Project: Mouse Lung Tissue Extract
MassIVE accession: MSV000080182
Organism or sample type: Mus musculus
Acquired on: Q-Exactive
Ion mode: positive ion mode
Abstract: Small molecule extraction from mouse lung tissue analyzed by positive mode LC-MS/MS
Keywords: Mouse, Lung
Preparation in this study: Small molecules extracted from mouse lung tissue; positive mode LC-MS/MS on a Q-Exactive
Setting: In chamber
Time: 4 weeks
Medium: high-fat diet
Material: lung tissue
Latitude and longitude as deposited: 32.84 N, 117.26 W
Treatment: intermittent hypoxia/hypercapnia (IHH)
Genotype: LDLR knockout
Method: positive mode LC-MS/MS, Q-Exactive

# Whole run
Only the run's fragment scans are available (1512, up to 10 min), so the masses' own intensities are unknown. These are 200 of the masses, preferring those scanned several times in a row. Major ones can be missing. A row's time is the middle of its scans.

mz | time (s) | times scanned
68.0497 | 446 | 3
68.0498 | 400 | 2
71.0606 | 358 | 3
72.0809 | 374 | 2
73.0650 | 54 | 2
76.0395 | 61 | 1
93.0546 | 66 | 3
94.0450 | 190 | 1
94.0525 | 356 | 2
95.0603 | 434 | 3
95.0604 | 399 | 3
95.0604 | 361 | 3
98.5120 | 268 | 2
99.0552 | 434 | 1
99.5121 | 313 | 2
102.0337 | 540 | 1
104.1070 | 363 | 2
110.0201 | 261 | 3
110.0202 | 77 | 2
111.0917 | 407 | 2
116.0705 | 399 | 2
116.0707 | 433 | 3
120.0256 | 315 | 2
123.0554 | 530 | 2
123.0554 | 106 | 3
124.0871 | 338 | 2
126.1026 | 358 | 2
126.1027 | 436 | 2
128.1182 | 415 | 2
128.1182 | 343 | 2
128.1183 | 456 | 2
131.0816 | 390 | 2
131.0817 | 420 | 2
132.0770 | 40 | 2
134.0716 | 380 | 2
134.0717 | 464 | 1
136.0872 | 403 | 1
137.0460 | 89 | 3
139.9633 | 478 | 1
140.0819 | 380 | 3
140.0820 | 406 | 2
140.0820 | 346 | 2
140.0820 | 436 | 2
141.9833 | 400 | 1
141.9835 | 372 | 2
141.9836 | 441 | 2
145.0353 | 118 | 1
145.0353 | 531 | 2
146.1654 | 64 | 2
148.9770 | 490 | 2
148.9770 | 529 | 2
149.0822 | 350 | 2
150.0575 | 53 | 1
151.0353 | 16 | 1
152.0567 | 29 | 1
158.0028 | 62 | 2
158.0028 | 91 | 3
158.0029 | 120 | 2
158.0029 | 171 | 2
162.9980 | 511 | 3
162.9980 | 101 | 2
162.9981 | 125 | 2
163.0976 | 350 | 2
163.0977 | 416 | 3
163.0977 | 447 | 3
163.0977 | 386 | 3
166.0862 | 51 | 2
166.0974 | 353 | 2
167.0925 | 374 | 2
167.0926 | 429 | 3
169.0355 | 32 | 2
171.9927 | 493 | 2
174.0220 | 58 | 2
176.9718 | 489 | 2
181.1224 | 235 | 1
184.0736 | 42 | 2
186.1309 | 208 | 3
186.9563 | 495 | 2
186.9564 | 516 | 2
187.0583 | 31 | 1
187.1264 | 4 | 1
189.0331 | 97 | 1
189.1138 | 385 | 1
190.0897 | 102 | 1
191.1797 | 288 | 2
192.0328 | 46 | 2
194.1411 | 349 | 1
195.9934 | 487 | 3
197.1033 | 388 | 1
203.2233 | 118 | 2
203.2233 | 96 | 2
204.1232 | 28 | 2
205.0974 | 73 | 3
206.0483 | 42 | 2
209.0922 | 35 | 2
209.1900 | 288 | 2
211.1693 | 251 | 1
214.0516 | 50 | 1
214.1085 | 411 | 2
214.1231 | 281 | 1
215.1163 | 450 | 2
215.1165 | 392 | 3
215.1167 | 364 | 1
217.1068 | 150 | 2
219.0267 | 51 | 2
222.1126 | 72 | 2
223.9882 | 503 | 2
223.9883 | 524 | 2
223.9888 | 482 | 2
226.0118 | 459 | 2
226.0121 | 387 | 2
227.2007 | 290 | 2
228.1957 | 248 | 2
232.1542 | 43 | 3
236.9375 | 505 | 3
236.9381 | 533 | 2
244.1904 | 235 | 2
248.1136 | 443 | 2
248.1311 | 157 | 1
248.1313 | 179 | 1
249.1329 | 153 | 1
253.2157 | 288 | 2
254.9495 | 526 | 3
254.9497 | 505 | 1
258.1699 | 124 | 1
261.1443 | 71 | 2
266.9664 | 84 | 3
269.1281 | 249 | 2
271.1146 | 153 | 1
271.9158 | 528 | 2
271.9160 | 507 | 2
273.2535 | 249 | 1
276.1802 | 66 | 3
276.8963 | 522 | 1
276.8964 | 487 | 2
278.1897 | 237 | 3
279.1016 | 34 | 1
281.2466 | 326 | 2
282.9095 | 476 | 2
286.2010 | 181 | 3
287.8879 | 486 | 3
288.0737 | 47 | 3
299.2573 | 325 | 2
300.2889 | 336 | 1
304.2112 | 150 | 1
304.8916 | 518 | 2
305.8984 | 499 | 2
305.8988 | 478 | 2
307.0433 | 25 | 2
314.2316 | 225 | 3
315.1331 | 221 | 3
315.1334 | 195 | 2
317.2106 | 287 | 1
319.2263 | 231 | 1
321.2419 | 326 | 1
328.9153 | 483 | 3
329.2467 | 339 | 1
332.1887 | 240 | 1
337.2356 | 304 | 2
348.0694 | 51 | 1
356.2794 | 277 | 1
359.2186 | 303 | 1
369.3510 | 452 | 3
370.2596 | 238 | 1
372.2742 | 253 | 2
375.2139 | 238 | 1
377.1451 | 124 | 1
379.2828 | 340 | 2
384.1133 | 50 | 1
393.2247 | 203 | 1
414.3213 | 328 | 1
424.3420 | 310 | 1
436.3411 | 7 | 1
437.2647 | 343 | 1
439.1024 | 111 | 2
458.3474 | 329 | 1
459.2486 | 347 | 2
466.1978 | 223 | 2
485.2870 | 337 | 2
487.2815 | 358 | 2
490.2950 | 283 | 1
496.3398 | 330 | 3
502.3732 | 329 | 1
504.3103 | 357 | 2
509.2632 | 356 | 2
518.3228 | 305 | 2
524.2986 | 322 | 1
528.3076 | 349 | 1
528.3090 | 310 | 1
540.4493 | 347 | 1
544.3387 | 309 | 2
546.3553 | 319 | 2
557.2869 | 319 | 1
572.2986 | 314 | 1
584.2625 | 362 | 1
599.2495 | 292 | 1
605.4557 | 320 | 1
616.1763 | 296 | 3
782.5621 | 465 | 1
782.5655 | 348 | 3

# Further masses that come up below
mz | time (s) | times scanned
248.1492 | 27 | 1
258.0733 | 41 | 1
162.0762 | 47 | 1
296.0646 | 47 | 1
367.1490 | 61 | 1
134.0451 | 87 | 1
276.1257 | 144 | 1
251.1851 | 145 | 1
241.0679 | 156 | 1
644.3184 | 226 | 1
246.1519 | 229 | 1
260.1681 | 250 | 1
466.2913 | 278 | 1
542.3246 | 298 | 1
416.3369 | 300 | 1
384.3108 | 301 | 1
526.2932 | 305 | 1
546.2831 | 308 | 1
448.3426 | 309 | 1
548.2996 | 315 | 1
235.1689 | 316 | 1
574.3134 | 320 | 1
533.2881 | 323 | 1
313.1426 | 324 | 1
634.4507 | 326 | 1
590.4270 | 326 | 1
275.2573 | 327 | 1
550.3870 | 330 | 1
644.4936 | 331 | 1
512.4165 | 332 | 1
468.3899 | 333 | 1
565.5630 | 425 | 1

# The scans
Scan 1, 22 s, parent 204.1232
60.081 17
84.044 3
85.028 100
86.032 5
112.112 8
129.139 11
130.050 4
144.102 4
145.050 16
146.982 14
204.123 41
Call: Tentative: Acetylcarnitine (C9H18NO4, [M]+), CC(=O)OC(CC(=O)O)C[N+](C)(C)C, or a close isomer.
Peak formulas, by exact mass: m/z 60.081 C3H10N+; m/z 85.028 C4H5O2+; m/z 144.102 C7H14NO2+; m/z 145.050 C6H9O4+; m/z 204.123 C9H18NO4+ precursor

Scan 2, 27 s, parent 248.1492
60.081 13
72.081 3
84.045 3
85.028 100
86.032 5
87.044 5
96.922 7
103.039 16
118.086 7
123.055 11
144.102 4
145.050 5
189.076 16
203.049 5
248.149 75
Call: Lipid: CAR 4:0;O (C11H21NO5, [M+H]+).
Peak formulas, by exact mass: m/z 60.081 C3H10N+; m/z 85.028 C4H5O2+; m/z 87.044 C4H7O2+; m/z 103.039 C4H7O3+; m/z 118.086 C5H12NO2+; m/z 145.050 C6H9O4+; m/z 189.076 C8H13O5+; m/z 248.149 C11H22NO5+ precursor

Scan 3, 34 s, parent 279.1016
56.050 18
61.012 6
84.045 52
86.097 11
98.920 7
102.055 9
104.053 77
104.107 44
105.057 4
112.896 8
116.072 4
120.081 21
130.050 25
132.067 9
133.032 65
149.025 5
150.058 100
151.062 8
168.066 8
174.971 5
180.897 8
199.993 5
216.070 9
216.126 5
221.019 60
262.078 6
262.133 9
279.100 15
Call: [M+H]+ of C10H18N2O5S. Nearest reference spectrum gamma-Glutamylmethionine, S(C)CCC(NC(=O)CCC(N)C(=O)O)C(=O)O; the fit is partial, so an isomer is as likely.
Peak formulas, by exact mass: m/z 56.050 C3H6N+; m/z 61.012 C2H5S+; m/z 84.045 C4H6NO+; m/z 102.055 C4H8NO2+; m/z 104.053 C4H10NS+; m/z 130.050 C5H8NO3+; m/z 133.032 C5H9O2S+; m/z 150.058 C5H12NO2S+; m/z 168.066 C8H10NO3+; m/z 216.070 C9H14NO3S+; m/z 279.100 C10H19N2O5S+ precursor

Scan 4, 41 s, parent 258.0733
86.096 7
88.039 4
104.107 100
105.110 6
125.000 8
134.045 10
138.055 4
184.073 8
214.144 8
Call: [M+K]+ of C9H17NO5; best candidate, uncertain: pantothenic acid, CC(C)(CO)C(O)C(=O)NCCC(=O)O. Another ion of the same compound would help confirm this.
Peak formulas, by exact mass: m/z 86.096 C5H12N+; m/z 104.107 C5H14NO+; m/z 125.000 C4H6KO2+; m/z 134.045 C4H8NO4+

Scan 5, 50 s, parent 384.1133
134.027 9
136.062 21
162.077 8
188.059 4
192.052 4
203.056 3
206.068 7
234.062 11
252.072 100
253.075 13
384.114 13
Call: Level 2: S-N6-succinyladenosine | C14H17N5O8 | [M+H]+ | O=C(O)CC(Nc1ncnc2c1ncn2C1OC(CO)C(O)C1O)C(=O)O.
Peak formulas, by exact mass: m/z 136.062 C5H6N5+ protonated adenine; m/z 162.077 C7H8N5+; m/z 206.068 C8H8N5O2+; m/z 252.072 C9H10N5O4+ from *n1cnc2c(NC(CC(=O)O)C(=O)O)ncnc21; m/z 384.114 C14H18N5O8+ precursor

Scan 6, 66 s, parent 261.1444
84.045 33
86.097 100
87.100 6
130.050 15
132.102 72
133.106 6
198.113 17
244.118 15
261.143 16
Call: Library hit: gamma-Glutamylleucine; C11H20N2O5; [M+H]+; CC(C)CC(NC(=O)CCC(N)C(=O)O)C(=O)O. No standard was run, so an isomer is possible.
Peak formulas, by exact mass: m/z 84.045 C4H6NO+; m/z 86.097 C5H12N+; m/z 130.050 C5H8NO3+; m/z 132.102 C6H14NO2+; m/z 198.113 C10H16NO3+; m/z 244.118 C11H18NO5+; m/z 261.143 C11H21N2O5+ precursor

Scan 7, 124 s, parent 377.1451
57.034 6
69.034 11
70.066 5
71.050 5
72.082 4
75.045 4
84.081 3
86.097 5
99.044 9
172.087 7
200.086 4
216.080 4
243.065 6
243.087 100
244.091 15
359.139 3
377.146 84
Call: Riboflavin, C17H20N4O6, [M+H]+, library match (level 2). SMILES c12nc3cc(C)c(C)cc3n(CC(O)C(O)C(O)CO)c-1nc(=O)nc2O.
Peak formulas, by exact mass: m/z 57.034 C3H5O+; m/z 69.034 C4H5O+; m/z 71.050 C4H7O+; m/z 75.045 C3H7O2+; m/z 99.044 C5H7O2+; m/z 172.087 C10H10N3+; m/z 216.080 C16H10N+; m/z 377.146 C17H21N4O6+ precursor

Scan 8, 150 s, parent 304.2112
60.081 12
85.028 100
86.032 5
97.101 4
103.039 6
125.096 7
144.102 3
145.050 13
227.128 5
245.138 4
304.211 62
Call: Level 3: CAR 8:0;O | C15H29NO5 | [M+H]+.
Peak formulas, by exact mass: m/z 60.081 C3H10N+; m/z 85.028 C4H5O2+; m/z 103.039 C4H7O3+; m/z 125.096 C8H13O+; m/z 145.050 C6H9O4+; m/z 227.128 C12H19O4+; m/z 245.138 C12H21O5+; m/z 304.211 C15H30NO5+ precursor

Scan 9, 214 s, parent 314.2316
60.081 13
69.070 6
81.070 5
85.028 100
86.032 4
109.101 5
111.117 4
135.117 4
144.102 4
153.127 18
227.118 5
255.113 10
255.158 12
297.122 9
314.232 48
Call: acylcarnitine; CAR 10:1; C17H31NO4; [M+H]+.
Peak formulas, by exact mass: m/z 60.081 C3H10N+; m/z 69.070 C5H9+; m/z 81.070 C6H9+; m/z 85.028 C4H5O2+; m/z 109.101 C8H13+; m/z 153.127 C10H17O+; m/z 255.158 C14H23O4+; m/z 314.232 C17H32NO4+ precursor

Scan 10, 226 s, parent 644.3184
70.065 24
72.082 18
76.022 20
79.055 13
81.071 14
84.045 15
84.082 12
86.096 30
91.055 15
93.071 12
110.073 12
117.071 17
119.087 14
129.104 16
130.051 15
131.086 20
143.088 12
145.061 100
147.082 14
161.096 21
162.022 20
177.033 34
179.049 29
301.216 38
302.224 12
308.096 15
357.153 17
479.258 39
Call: [M+H]+ of C30H49N3O10S; a weak lead is CCCCCC=CCC(O)C(C=CC(O)CC=CCCCC(=O)O)SCC(NC(=O)CCC(N)C(=O)O)C(=O)NCC(=O)O or something close to it.
Structure candidates for C30H49N3O10S [M+H]+, most likely first: 0.42 CCCCCC=CCC(O)C(C=CC(O)CC=CCCCC(=O)O)SCC(NC(=O)CCC(N)C(=O)O)C(=O)NCC(=O)O; 0.04 hepoxilin A3-C (14R), CCCCCC(O)C(C=CC(O)CC=CCC=CCCCC(=O)O)SCC(NC(=O)CCC(N)C(=O)O)C(=O)NCC(=O)O; 0.04 S-(Prostaglanding A1)-glutathione, CCCCCC(O)C=CC1C(SCC(NC(=O)CCC(N)C(=O)O)C(=O)NCC(=O)O)CC(=O)C1CCCCCCC(=O)O; 0.04 11,12-dihydro-(12R)-hydroxyleukotriene C4, CCCCCC=CCC(O)CC=CC=CC(SCC(NC(=O)CCC(N)C(=O)O)C(=O)NCC(=O)O)C(O)CCCC(=O)O; 0.46 not listed
Peak formulas, by exact mass: m/z 70.065 C4H8N+; m/z 72.082 C4H10N+; m/z 76.022 C2H6NS+; m/z 79.055 C6H7+; m/z 81.071 C6H9+; m/z 84.045 C4H6NO+; m/z 84.082 C5H10N+; m/z 86.096 C5H12N+; m/z 91.055 C7H7+; m/z 93.071 C7H9+; m/z 117.071 C9H9+; m/z 130.051 C8H6N2+•; m/z 131.086 C10H11+; m/z 145.061 C5H9N2O3+; m/z 161.096 C11H13O+; m/z 162.022 C5H8NO3S+; m/z 301.216 C20H29O2+

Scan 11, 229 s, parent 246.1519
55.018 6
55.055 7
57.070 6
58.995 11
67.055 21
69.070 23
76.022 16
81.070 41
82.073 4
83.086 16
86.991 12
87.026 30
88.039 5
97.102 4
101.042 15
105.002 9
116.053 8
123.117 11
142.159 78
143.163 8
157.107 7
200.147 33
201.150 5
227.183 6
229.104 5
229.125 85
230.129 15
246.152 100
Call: Likely 2-octyl-1,3-thiazolidine-4-carboxylic acid, CCCCCCCCC1NC(C(=O)O)CS1 (C12H23NO2S, [M+H]+).
Structure candidates for C12H23NO2S [M+H]+, most likely first: 0.70 2-octyl-1,3-thiazolidine-4-carboxylic acid, CCCCCCCCC1NC(C(=O)O)CS1; 0.30 not listed
Peak formulas, by exact mass: m/z 55.018 C3H3O+; m/z 55.055 C4H7+; m/z 57.070 C4H9+ from *CCCC; m/z 58.995 C2H3S+; m/z 67.055 C5H7+; m/z 69.070 C5H9+; m/z 76.022 C2H6NS+; m/z 81.070 C6H9+; m/z 83.086 C6H11+; m/z 86.991 C3H3OS+; m/z 87.026 C4H7S+; m/z 88.039 C3H6NO2+; m/z 97.102 C7H13+; m/z 101.042 C5H9S+; m/z 105.002 C3H5O2S+; m/z 116.053 C5H10NS+; m/z 123.117 C9H15+; m/z 142.159 C9H20N+; m/z 200.147 C11H22NS+; m/z 229.125 C12H21O2S+; m/z 246.152 C12H24NO2S+ precursor

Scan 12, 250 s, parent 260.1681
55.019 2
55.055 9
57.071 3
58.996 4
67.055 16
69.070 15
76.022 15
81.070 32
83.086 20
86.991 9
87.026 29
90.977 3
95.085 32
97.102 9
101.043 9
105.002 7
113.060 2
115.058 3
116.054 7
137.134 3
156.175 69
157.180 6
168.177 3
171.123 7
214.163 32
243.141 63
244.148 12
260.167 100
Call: [M+H]+ of C13H25NO2S; best candidate, uncertain: 2-nonyl-1,3-thiazolidine-4-carboxylic acid, CCCCCCCCCC1NC(C(=O)O)CS1.
Structure candidates for C13H25NO2S [M+H]+, most likely first: 0.58 2-nonyl-1,3-thiazolidine-4-carboxylic acid, CCCCCCCCCC1NC(C(=O)O)CS1; 0.42 not listed
Peak formulas, by exact mass: m/z 55.055 C4H7+; m/z 58.996 C2H3S+; m/z 67.055 C5H7+; m/z 69.070 C5H9+; m/z 76.022 C2H6NS+; m/z 81.070 C6H9+; m/z 83.086 C6H11+; m/z 86.991 C3H3OS+; m/z 87.026 C4H7S+; m/z 95.085 C7H11+; m/z 97.102 C7H13+; m/z 101.043 C5H9S+; m/z 105.002 C3H5O2S+; m/z 116.054 C5H10NS+; m/z 156.175 C10H22N+; m/z 214.163 C12H24NS+; m/z 243.141 C13H23O2S+; m/z 260.167 C13H26NO2S+ precursor

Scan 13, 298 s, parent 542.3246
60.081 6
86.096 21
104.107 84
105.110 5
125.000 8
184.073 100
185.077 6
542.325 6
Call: [M+H]+ of LPC 20:5, C28H48NO7P (rule-based lipid annotation).
Peak formulas, by exact mass: m/z 60.081 C3H10N+; m/z 86.096 C5H12N+; m/z 104.107 C5H14NO+; m/z 125.000 C2H6O4P+; m/z 184.073 C5H15NO4P+; m/z 542.325 C28H49NO7P+ precursor

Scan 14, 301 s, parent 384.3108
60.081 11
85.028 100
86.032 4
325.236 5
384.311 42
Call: Level 3: CAR 15:1 | C22H41NO4 | [M+H]+.
Peak formulas, by exact mass: m/z 60.081 C3H10N+; m/z 85.028 C4H5O2+; m/z 325.236 C19H33O4+; m/z 384.311 C22H42NO4+ precursor

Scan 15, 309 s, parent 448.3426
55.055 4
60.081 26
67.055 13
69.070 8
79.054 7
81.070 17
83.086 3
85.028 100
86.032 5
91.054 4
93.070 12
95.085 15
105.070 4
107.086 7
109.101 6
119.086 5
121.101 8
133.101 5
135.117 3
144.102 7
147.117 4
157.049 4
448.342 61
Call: C27H45NO4, seen as [M+H]+: CAR 20:4.
Peak formulas, by exact mass: m/z 55.055 C4H7+; m/z 60.081 C3H10N+; m/z 67.055 C5H7+; m/z 69.070 C5H9+; m/z 79.054 C6H7+; m/z 81.070 C6H9+; m/z 83.086 C6H11+; m/z 85.028 C4H5O2+; m/z 91.054 C7H7+; m/z 93.070 C7H9+; m/z 95.085 C7H11+; m/z 105.070 C8H9+; m/z 107.086 C8H11+; m/z 109.101 C8H13+; m/z 119.086 C9H11+; m/z 121.101 C9H13+; m/z 133.101 C10H13+; m/z 135.117 C10H15+; m/z 144.102 C7H14NO2+; m/z 147.117 C11H15+; m/z 157.049 C7H9O4+; m/z 448.342 C27H46NO4+ precursor

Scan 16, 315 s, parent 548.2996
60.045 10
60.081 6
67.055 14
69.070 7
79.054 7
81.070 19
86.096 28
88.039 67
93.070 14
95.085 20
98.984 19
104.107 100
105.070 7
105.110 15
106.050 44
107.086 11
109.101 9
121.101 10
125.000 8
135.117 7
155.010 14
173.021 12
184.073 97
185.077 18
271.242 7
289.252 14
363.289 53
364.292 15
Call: Tentatively the lipid LPS 20:3 (C26H46NO9P, [M+H]+).
Peak formulas, by exact mass: m/z 60.045 C2H6NO+; m/z 60.081 C3H10N+; m/z 67.055 C5H7+; m/z 69.070 C5H9+; m/z 79.054 C6H7+; m/z 81.070 C6H9+; m/z 86.096 C5H12N+; m/z 88.039 C3H6NO2+; m/z 93.070 C7H9+; m/z 95.085 C7H11+; m/z 98.984 H4O4P+; m/z 104.107 C5H14NO+; m/z 105.070 C8H9+; m/z 106.050 C3H8NO3+; m/z 107.086 C8H11+; m/z 109.101 C8H13+; m/z 121.101 C9H13+; m/z 125.000 C2H6O4P+; m/z 135.117 C10H15+; m/z 155.010 C3H8O5P+; m/z 173.021 C3H10O6P+; m/z 184.073 C5H15NO4P+; m/z 271.242 C20H31+; m/z 289.252 C20H33O+; m/z 363.289 C23H39O3+

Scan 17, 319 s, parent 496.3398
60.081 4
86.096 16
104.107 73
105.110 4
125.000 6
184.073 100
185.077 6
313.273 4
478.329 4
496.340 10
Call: lysophosphatidylcholine; LPC 16:0; C24H50NO7P; [M+H]+. Branching and the place of the chain on the backbone are not determined.
Peak formulas, by exact mass: m/z 60.081 C3H10N+; m/z 86.096 C5H12N+; m/z 104.107 C5H14NO+; m/z 125.000 C2H6O4P+; m/z 184.073 C5H15NO4P+; m/z 313.273 C19H37O3+; m/z 496.340 C24H51NO7P+ precursor

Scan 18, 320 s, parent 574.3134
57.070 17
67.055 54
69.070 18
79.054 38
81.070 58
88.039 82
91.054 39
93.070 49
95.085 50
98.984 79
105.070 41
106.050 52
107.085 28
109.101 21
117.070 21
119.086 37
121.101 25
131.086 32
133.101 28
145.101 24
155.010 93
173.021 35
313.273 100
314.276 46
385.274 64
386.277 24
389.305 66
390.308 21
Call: Tentatively the lipid LPS 22:4 (C28H48NO9P, [M+H]+).
Peak formulas, by exact mass: m/z 57.070 C4H9+; m/z 67.055 C5H7+; m/z 69.070 C5H9+; m/z 79.054 C6H7+; m/z 81.070 C6H9+; m/z 88.039 C3H6NO2+; m/z 91.054 C7H7+; m/z 93.070 C7H9+; m/z 95.085 C7H11+; m/z 98.984 H4O4P+; m/z 105.070 C8H9+; m/z 106.050 C3H8NO3+; m/z 107.085 C8H11+; m/z 109.101 C8H13+; m/z 117.070 C9H9+; m/z 119.086 C9H11+; m/z 121.101 C9H13+; m/z 131.086 C10H11+; m/z 133.101 C10H13+; m/z 145.101 C11H13+; m/z 155.010 C3H8O5P+; m/z 173.021 C3H10O6P+; m/z 313.273 C19H37O3+; m/z 389.305 C25H41O3+

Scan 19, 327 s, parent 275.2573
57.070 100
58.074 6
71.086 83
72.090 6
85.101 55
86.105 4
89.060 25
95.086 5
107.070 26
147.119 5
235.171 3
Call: [M+H]+ of C16H34O3; probably 2-(2-dodecoxyethoxy)ethanol, CCCCCCCCCCCCOCCOCCO or a near isomer. Likely class: Organooxygen compounds.
Peak formulas, by exact mass: m/z 57.070 C4H9+; m/z 71.086 C5H11+; m/z 85.101 C6H13+; m/z 95.086 C7H11+; m/z 107.070 C4H11O3+

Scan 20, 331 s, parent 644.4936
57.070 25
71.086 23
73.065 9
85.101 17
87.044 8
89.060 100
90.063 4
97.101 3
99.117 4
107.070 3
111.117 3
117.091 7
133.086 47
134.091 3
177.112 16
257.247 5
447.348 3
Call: [M+NH4]+ of C32H66O11; a weak lead is CCCCCCCCCCCCOCCOCCOCCOCCOCCOCCOCCOCCOCCOCCO or something close to it.
Peak formulas, by exact mass: m/z 57.070 C4H9+; m/z 71.086 C5H11+; m/z 73.065 C4H9O+; m/z 85.101 C6H13+; m/z 87.044 C4H7O2+; m/z 89.060 C4H9O2+; m/z 117.091 C6H13O2+; m/z 133.086 C6H13O3+; m/z 177.112 C8H17O4+; m/z 257.247 C16H33O2+

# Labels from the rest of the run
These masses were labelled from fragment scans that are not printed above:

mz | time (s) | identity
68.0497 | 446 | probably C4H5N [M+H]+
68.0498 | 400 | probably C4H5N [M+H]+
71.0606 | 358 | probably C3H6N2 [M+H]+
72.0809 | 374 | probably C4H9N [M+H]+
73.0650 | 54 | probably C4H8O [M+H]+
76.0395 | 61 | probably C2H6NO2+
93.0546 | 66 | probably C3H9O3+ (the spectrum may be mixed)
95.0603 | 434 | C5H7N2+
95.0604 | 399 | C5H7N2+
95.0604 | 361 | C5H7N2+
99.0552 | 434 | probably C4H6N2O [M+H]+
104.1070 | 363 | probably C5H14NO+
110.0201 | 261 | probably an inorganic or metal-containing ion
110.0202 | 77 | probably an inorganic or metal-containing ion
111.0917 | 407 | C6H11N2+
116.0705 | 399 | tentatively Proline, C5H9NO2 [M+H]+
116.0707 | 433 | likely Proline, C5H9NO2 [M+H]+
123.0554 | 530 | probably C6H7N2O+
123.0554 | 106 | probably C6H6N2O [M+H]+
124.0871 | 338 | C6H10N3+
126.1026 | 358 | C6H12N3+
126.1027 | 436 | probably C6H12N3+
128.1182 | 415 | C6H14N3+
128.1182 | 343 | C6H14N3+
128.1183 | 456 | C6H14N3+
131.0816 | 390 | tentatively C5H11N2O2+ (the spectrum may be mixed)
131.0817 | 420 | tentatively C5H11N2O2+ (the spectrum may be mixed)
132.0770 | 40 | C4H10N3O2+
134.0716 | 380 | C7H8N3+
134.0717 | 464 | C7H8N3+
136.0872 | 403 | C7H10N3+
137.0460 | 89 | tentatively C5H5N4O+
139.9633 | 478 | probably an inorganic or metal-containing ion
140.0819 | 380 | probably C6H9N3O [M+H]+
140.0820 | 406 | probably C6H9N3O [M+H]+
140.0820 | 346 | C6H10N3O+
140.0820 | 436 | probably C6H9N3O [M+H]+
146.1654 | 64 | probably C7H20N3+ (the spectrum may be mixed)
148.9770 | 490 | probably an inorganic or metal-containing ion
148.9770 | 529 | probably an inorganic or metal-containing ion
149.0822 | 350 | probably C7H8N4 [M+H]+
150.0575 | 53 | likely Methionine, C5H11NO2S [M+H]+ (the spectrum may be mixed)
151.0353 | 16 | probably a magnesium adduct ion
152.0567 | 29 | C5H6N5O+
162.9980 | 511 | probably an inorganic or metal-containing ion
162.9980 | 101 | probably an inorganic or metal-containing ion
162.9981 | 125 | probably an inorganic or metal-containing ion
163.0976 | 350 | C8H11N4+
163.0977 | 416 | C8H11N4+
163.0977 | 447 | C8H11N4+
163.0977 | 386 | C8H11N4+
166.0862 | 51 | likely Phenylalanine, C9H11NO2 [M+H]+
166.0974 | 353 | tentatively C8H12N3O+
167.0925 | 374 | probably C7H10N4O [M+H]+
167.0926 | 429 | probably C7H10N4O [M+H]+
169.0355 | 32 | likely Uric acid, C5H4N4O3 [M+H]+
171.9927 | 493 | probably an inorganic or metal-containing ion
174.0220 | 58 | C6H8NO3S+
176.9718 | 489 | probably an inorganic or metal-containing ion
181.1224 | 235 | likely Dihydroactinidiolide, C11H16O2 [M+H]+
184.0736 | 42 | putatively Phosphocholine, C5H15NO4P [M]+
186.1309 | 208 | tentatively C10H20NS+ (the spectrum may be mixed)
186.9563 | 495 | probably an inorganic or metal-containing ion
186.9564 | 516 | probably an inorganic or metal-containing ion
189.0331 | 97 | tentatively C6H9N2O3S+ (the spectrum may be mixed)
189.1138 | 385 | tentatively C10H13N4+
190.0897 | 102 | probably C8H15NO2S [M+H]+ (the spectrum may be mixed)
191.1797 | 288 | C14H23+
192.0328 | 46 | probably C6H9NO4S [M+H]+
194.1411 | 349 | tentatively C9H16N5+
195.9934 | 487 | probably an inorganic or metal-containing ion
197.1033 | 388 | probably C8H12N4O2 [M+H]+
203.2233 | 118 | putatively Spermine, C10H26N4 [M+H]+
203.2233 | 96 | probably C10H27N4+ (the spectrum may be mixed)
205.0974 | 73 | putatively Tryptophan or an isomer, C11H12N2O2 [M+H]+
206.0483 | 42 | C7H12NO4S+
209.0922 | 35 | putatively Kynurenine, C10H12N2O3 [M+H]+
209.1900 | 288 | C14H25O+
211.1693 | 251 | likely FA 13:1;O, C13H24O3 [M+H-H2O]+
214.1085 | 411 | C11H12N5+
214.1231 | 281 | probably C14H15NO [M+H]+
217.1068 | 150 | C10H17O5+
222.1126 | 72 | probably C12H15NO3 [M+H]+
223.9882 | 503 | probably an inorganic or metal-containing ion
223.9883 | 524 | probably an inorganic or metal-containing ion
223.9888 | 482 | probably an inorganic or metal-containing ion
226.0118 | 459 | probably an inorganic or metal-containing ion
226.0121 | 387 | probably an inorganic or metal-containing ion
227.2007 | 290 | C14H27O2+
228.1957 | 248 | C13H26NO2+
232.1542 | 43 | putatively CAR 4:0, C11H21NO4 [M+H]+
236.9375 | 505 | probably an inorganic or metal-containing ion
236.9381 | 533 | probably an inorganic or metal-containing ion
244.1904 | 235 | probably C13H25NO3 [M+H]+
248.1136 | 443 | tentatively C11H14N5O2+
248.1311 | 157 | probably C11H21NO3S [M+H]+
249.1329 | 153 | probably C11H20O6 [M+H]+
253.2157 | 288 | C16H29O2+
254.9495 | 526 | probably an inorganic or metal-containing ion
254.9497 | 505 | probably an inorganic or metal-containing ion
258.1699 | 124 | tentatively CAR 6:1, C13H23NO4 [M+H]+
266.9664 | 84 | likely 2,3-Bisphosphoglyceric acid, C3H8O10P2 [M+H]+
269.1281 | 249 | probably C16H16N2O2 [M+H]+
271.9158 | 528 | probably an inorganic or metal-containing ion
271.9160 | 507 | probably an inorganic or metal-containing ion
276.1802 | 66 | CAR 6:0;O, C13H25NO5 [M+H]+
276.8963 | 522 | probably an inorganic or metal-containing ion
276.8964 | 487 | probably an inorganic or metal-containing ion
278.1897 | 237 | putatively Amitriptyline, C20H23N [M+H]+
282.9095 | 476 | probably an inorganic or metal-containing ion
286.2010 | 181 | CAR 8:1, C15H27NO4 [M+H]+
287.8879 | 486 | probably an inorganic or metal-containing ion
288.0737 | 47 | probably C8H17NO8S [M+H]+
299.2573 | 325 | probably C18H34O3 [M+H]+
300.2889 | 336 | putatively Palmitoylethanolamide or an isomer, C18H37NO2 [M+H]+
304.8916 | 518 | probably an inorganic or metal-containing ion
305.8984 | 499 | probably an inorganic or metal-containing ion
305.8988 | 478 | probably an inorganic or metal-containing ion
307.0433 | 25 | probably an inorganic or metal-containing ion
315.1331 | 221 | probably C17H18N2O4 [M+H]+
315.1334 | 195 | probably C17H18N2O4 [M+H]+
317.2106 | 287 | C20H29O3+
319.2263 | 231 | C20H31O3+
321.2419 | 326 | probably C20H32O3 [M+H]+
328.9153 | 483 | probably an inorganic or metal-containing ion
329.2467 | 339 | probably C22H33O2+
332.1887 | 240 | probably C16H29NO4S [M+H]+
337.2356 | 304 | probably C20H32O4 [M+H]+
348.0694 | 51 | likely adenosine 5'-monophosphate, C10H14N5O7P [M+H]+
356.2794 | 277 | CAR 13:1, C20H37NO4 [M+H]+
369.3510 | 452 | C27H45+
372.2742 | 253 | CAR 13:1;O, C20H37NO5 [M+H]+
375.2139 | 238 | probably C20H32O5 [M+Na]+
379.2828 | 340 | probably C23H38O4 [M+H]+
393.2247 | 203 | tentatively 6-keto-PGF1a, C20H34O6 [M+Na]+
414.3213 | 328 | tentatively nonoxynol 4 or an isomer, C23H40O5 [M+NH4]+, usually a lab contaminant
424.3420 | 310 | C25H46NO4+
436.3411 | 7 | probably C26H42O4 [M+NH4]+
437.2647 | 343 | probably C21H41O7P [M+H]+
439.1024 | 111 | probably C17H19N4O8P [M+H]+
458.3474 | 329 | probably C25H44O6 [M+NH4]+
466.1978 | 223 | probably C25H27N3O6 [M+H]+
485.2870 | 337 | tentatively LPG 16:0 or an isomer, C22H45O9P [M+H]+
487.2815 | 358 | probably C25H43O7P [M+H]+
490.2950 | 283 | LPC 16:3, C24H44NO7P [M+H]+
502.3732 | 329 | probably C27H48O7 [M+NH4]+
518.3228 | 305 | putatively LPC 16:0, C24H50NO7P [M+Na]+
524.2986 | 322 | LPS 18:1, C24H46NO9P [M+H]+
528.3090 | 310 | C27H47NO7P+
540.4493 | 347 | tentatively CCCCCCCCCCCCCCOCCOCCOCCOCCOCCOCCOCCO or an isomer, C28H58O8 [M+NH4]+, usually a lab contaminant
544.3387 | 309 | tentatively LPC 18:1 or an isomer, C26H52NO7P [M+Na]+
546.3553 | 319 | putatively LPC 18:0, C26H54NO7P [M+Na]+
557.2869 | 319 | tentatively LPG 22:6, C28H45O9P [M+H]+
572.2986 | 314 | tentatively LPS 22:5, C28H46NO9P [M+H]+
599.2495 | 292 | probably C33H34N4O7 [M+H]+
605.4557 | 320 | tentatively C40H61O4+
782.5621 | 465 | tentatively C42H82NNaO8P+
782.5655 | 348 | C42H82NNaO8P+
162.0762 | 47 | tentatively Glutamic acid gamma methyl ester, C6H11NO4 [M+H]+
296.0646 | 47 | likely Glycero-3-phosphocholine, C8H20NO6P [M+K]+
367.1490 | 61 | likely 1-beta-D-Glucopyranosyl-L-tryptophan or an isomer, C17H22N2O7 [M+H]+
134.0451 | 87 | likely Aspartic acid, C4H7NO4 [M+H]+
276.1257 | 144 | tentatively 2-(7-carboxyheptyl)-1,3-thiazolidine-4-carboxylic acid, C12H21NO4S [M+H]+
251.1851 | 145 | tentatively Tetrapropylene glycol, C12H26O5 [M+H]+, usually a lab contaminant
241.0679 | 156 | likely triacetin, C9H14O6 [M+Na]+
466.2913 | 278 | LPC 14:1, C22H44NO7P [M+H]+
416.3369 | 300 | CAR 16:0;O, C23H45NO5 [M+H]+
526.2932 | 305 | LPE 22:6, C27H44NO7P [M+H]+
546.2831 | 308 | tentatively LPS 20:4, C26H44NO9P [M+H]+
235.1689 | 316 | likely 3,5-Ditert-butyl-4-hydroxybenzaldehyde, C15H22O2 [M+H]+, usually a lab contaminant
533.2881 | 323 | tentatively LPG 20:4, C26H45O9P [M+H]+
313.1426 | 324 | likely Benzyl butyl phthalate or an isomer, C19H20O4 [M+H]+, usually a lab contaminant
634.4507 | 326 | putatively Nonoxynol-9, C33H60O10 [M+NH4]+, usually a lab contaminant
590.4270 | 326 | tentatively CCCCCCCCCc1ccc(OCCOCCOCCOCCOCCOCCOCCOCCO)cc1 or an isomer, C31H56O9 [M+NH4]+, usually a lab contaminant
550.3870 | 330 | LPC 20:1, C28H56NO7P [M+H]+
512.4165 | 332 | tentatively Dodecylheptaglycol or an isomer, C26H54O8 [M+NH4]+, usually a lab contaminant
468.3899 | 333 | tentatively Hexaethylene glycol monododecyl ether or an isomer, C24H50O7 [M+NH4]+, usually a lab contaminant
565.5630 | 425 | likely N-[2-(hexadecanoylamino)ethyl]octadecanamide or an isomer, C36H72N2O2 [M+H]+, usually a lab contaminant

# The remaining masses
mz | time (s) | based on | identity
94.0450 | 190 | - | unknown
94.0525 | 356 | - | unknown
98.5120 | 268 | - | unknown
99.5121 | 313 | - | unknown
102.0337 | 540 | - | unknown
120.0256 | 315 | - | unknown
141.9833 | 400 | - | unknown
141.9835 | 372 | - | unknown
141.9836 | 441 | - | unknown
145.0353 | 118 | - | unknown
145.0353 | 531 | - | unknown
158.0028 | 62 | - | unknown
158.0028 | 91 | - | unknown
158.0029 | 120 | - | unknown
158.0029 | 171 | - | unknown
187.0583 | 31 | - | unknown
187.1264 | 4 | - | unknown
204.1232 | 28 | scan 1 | tentatively Acetylcarnitine or an isomer, C9H18NO4 [M]+
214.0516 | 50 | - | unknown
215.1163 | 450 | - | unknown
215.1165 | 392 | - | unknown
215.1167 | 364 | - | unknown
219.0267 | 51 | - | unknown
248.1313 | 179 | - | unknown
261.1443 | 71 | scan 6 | putatively gamma-Glutamylleucine or an isomer, C11H20N2O5 [M+H]+
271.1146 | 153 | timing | probably [M+Na]+ of the molecule that gives 249.1329 (C11H20O6)
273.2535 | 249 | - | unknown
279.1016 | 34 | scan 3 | tentatively gamma-Glutamylmethionine or an isomer, C10H18N2O5S [M+H]+
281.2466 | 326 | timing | probably [M+H-H2O]+ of the molecule that gives 299.2573 (C18H34O3)
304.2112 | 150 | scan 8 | CAR 8:0;O, C15H29NO5 [M+H]+
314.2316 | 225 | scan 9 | CAR 10:1, C17H31NO4 [M+H]+
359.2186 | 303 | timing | probably [M+Na]+ of the molecule that gives 337.2356 (C20H32O4)
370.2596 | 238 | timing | probably [M+NH4]+ of the molecule that gives 375.2139 (C20H32O5)
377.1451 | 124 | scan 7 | putatively Riboflavin, C17H20N4O6 [M+H]+
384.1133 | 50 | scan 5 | putatively S-N6-succinyladenosine, C14H17N5O8 [M+H]+
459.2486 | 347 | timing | probably [M+Na]+ of the molecule that gives 437.2647 (C21H41O7P)
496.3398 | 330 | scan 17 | LPC 16:0, C24H50NO7P [M+H]+
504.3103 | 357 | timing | probably [M+NH4]+ of the molecule that gives 487.2815 (C25H43O7P)
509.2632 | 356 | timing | probably [M+Na]+ of the molecule that gives 487.2815 (C25H43O7P)
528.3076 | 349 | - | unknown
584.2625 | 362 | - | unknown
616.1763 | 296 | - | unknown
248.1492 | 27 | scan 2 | CAR 4:0;O, C11H21NO5 [M+H]+
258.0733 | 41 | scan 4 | tentatively pantothenic acid, C9H17NO5 [M+K]+
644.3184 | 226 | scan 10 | tentatively CCCCCC=CCC(O)C(C=CC(O)CC=CCCCC(=O)O)SCC(NC(=O)CCC(N)C(=O)O)C(=O)NCC(=O)O or an isomer, C30H49N3O10S [M+H]+
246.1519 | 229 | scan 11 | likely 2-octyl-1,3-thiazolidine-4-carboxylic acid, C12H23NO2S [M+H]+
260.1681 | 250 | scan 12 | tentatively 2-nonyl-1,3-thiazolidine-4-carboxylic acid, C13H25NO2S [M+H]+
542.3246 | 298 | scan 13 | LPC 20:5, C28H48NO7P [M+H]+
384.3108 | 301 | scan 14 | CAR 15:1, C22H41NO4 [M+H]+
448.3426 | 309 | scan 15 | putatively CAR 20:4, C27H45NO4 [M+H]+
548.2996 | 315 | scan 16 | tentatively LPS 20:3, C26H46NO9P [M+H]+
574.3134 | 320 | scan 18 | tentatively LPS 22:4, C28H48NO9P [M+H]+
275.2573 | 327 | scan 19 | likely 2-(2-dodecoxyethoxy)ethanol or an isomer, C16H34O3 [M+H]+, usually a lab contaminant
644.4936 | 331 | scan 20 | tentatively CCCCCCCCCCCCOCCOCCOCCOCCOCCOCCOCCOCCOCCOCCO or an isomer, C32H66O11 [M+NH4]+, usually a lab contaminant

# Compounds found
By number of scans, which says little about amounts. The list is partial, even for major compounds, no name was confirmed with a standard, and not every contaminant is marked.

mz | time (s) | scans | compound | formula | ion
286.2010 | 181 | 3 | CAR 8:1 | C15H27NO4 | [M+H]+
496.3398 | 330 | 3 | LPC 16:0 | C24H50NO7P | [M+H]+
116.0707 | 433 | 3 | likely Proline | C5H9NO2 | [M+H]+
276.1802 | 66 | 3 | CAR 6:0;O | C13H25NO5 | [M+H]+
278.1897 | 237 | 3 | putatively Amitriptyline | C20H23N | [M+H]+
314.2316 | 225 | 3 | CAR 10:1 | C17H31NO4 | [M+H]+
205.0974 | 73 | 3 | putatively Tryptophan or an isomer | C11H12N2O2 | [M+H]+
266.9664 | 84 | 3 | likely 2,3-Bisphosphoglyceric acid | C3H8O10P2 | [M+H]+
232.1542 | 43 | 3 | putatively CAR 4:0 | C11H21NO4 | [M+H]+
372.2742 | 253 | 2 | CAR 13:1;O | C20H37NO5 | [M+H]+
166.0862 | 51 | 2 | likely Phenylalanine | C9H11NO2 | [M+H]+
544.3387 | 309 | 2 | tentatively LPC 18:1 or an isomer | C26H52NO7P | [M+Na]+
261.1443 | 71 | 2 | putatively gamma-Glutamylleucine or an isomer | C11H20N2O5 | [M+H]+
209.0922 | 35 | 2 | putatively Kynurenine | C10H12N2O3 | [M+H]+
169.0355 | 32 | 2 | likely Uric acid | C5H4N4O3 | [M+H]+
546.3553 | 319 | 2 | putatively LPC 18:0 | C26H54NO7P | [M+Na]+
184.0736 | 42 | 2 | putatively Phosphocholine | C5H15NO4P | [M]+
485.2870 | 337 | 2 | tentatively LPG 16:0 or an isomer | C22H45O9P | [M+H]+
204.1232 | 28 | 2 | tentatively Acetylcarnitine or an isomer | C9H18NO4 | [M]+
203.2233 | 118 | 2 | putatively Spermine | C10H26N4 | [M+H]+
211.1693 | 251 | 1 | likely FA 13:1;O | C13H24O3 | [M+H-H2O]+
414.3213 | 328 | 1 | tentatively nonoxynol 4 or an isomer, usually a lab contaminant | C23H40O5 | [M+NH4]+
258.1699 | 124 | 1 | tentatively CAR 6:1 | C13H23NO4 | [M+H]+
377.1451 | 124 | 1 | putatively Riboflavin | C17H20N4O6 | [M+H]+
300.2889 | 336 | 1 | putatively Palmitoylethanolamide or an isomer | C18H37NO2 | [M+H]+
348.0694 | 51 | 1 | likely adenosine 5'-monophosphate | C10H14N5O7P | [M+H]+
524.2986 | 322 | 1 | LPS 18:1 | C24H46NO9P | [M+H]+
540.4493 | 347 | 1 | tentatively CCCCCCCCCCCCCCOCCOCCOCCOCCOCCOCCOCCO or an isomer, usually a lab contaminant | C28H58O8 | [M+NH4]+
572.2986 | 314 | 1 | tentatively LPS 22:5 | C28H46NO9P | [M+H]+
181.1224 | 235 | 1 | likely Dihydroactinidiolide | C11H16O2 | [M+H]+
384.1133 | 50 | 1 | putatively S-N6-succinyladenosine | C14H17N5O8 | [M+H]+
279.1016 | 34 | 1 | tentatively gamma-Glutamylmethionine or an isomer | C10H18N2O5S | [M+H]+
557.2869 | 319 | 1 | tentatively LPG 22:6 | C28H45O9P | [M+H]+
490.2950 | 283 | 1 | LPC 16:3 | C24H44NO7P | [M+H]+
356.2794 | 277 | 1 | CAR 13:1 | C20H37NO4 | [M+H]+
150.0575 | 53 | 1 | likely Methionine (the spectrum may be mixed) | C5H11NO2S | [M+H]+
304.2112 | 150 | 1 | CAR 8:0;O | C15H29NO5 | [M+H]+
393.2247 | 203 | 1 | tentatively 6-keto-PGF1a | C20H34O6 | [M+Na]+
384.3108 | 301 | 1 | CAR 15:1 | C22H41NO4 | [M+H]+
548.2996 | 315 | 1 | tentatively LPS 20:3 | C26H46NO9P | [M+H]+
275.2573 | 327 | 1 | likely 2-(2-dodecoxyethoxy)ethanol or an isomer, usually a lab contaminant | C16H34O3 | [M+H]+
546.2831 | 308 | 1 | tentatively LPS 20:4 | C26H44NO9P | [M+H]+
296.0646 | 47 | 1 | likely Glycero-3-phosphocholine | C8H20NO6P | [M+K]+
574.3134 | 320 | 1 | tentatively LPS 22:4 | C28H48NO9P | [M+H]+
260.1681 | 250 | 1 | tentatively 2-nonyl-1,3-thiazolidine-4-carboxylic acid | C13H25NO2S | [M+H]+
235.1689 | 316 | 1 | likely 3,5-Ditert-butyl-4-hydroxybenzaldehyde, usually a lab contaminant | C15H22O2 | [M+H]+
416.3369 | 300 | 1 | CAR 16:0;O | C23H45NO5 | [M+H]+
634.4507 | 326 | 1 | putatively Nonoxynol-9, usually a lab contaminant | C33H60O10 | [M+NH4]+
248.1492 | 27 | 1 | CAR 4:0;O | C11H21NO5 | [M+H]+
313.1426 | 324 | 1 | likely Benzyl butyl phthalate or an isomer, usually a lab contaminant | C19H20O4 | [M+H]+
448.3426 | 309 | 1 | putatively CAR 20:4 | C27H45NO4 | [M+H]+
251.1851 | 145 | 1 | tentatively Tetrapropylene glycol, usually a lab contaminant | C12H26O5 | [M+H]+
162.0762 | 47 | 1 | tentatively Glutamic acid gamma methyl ester | C6H11NO4 | [M+H]+
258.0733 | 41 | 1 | tentatively pantothenic acid | C9H17NO5 | [M+K]+
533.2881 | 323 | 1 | tentatively LPG 20:4 | C26H45O9P | [M+H]+
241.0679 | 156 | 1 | likely triacetin | C9H14O6 | [M+Na]+
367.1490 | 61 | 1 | likely 1-beta-D-Glucopyranosyl-L-tryptophan or an isomer | C17H22N2O7 | [M+H]+
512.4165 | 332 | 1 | tentatively Dodecylheptaglycol or an isomer, usually a lab contaminant | C26H54O8 | [M+NH4]+
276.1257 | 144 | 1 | tentatively 2-(7-carboxyheptyl)-1,3-thiazolidine-4-carboxylic acid | C12H21NO4S | [M+H]+
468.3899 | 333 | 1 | tentatively Hexaethylene glycol monododecyl ether or an isomer, usually a lab contaminant | C24H50O7 | [M+NH4]+
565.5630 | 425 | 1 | likely N-[2-(hexadecanoylamino)ethyl]octadecanamide or an isomer, usually a lab contaminant | C36H72N2O2 | [M+H]+
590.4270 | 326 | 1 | tentatively CCCCCCCCCc1ccc(OCCOCCOCCOCCOCCOCCOCCOCCO)cc1 or an isomer, usually a lab contaminant | C31H56O9 | [M+NH4]+
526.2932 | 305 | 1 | LPE 22:6 | C27H44NO7P | [M+H]+
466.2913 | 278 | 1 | LPC 14:1 | C22H44NO7P | [M+H]+
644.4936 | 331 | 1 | tentatively CCCCCCCCCCCCOCCOCCOCCOCCOCCOCCOCCOCCOCCOCCO or an isomer, usually a lab contaminant | C32H66O11 | [M+NH4]+
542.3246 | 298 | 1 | LPC 20:5 | C28H48NO7P | [M+H]+
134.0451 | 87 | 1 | likely Aspartic acid | C4H7NO4 | [M+H]+
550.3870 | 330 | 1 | LPC 20:1 | C28H56NO7P | [M+H]+
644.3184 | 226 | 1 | tentatively CCCCCC=CCC(O)C(C=CC(O)CC=CCCCC(=O)O)SCC(NC(=O)CCC(N)C(=O)O)C(=O)NCC(=O)O or an isomer | C30H49N3O10S | [M+H]+
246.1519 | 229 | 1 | likely 2-octyl-1,3-thiazolidine-4-carboxylic acid | C12H23NO2S | [M+H]+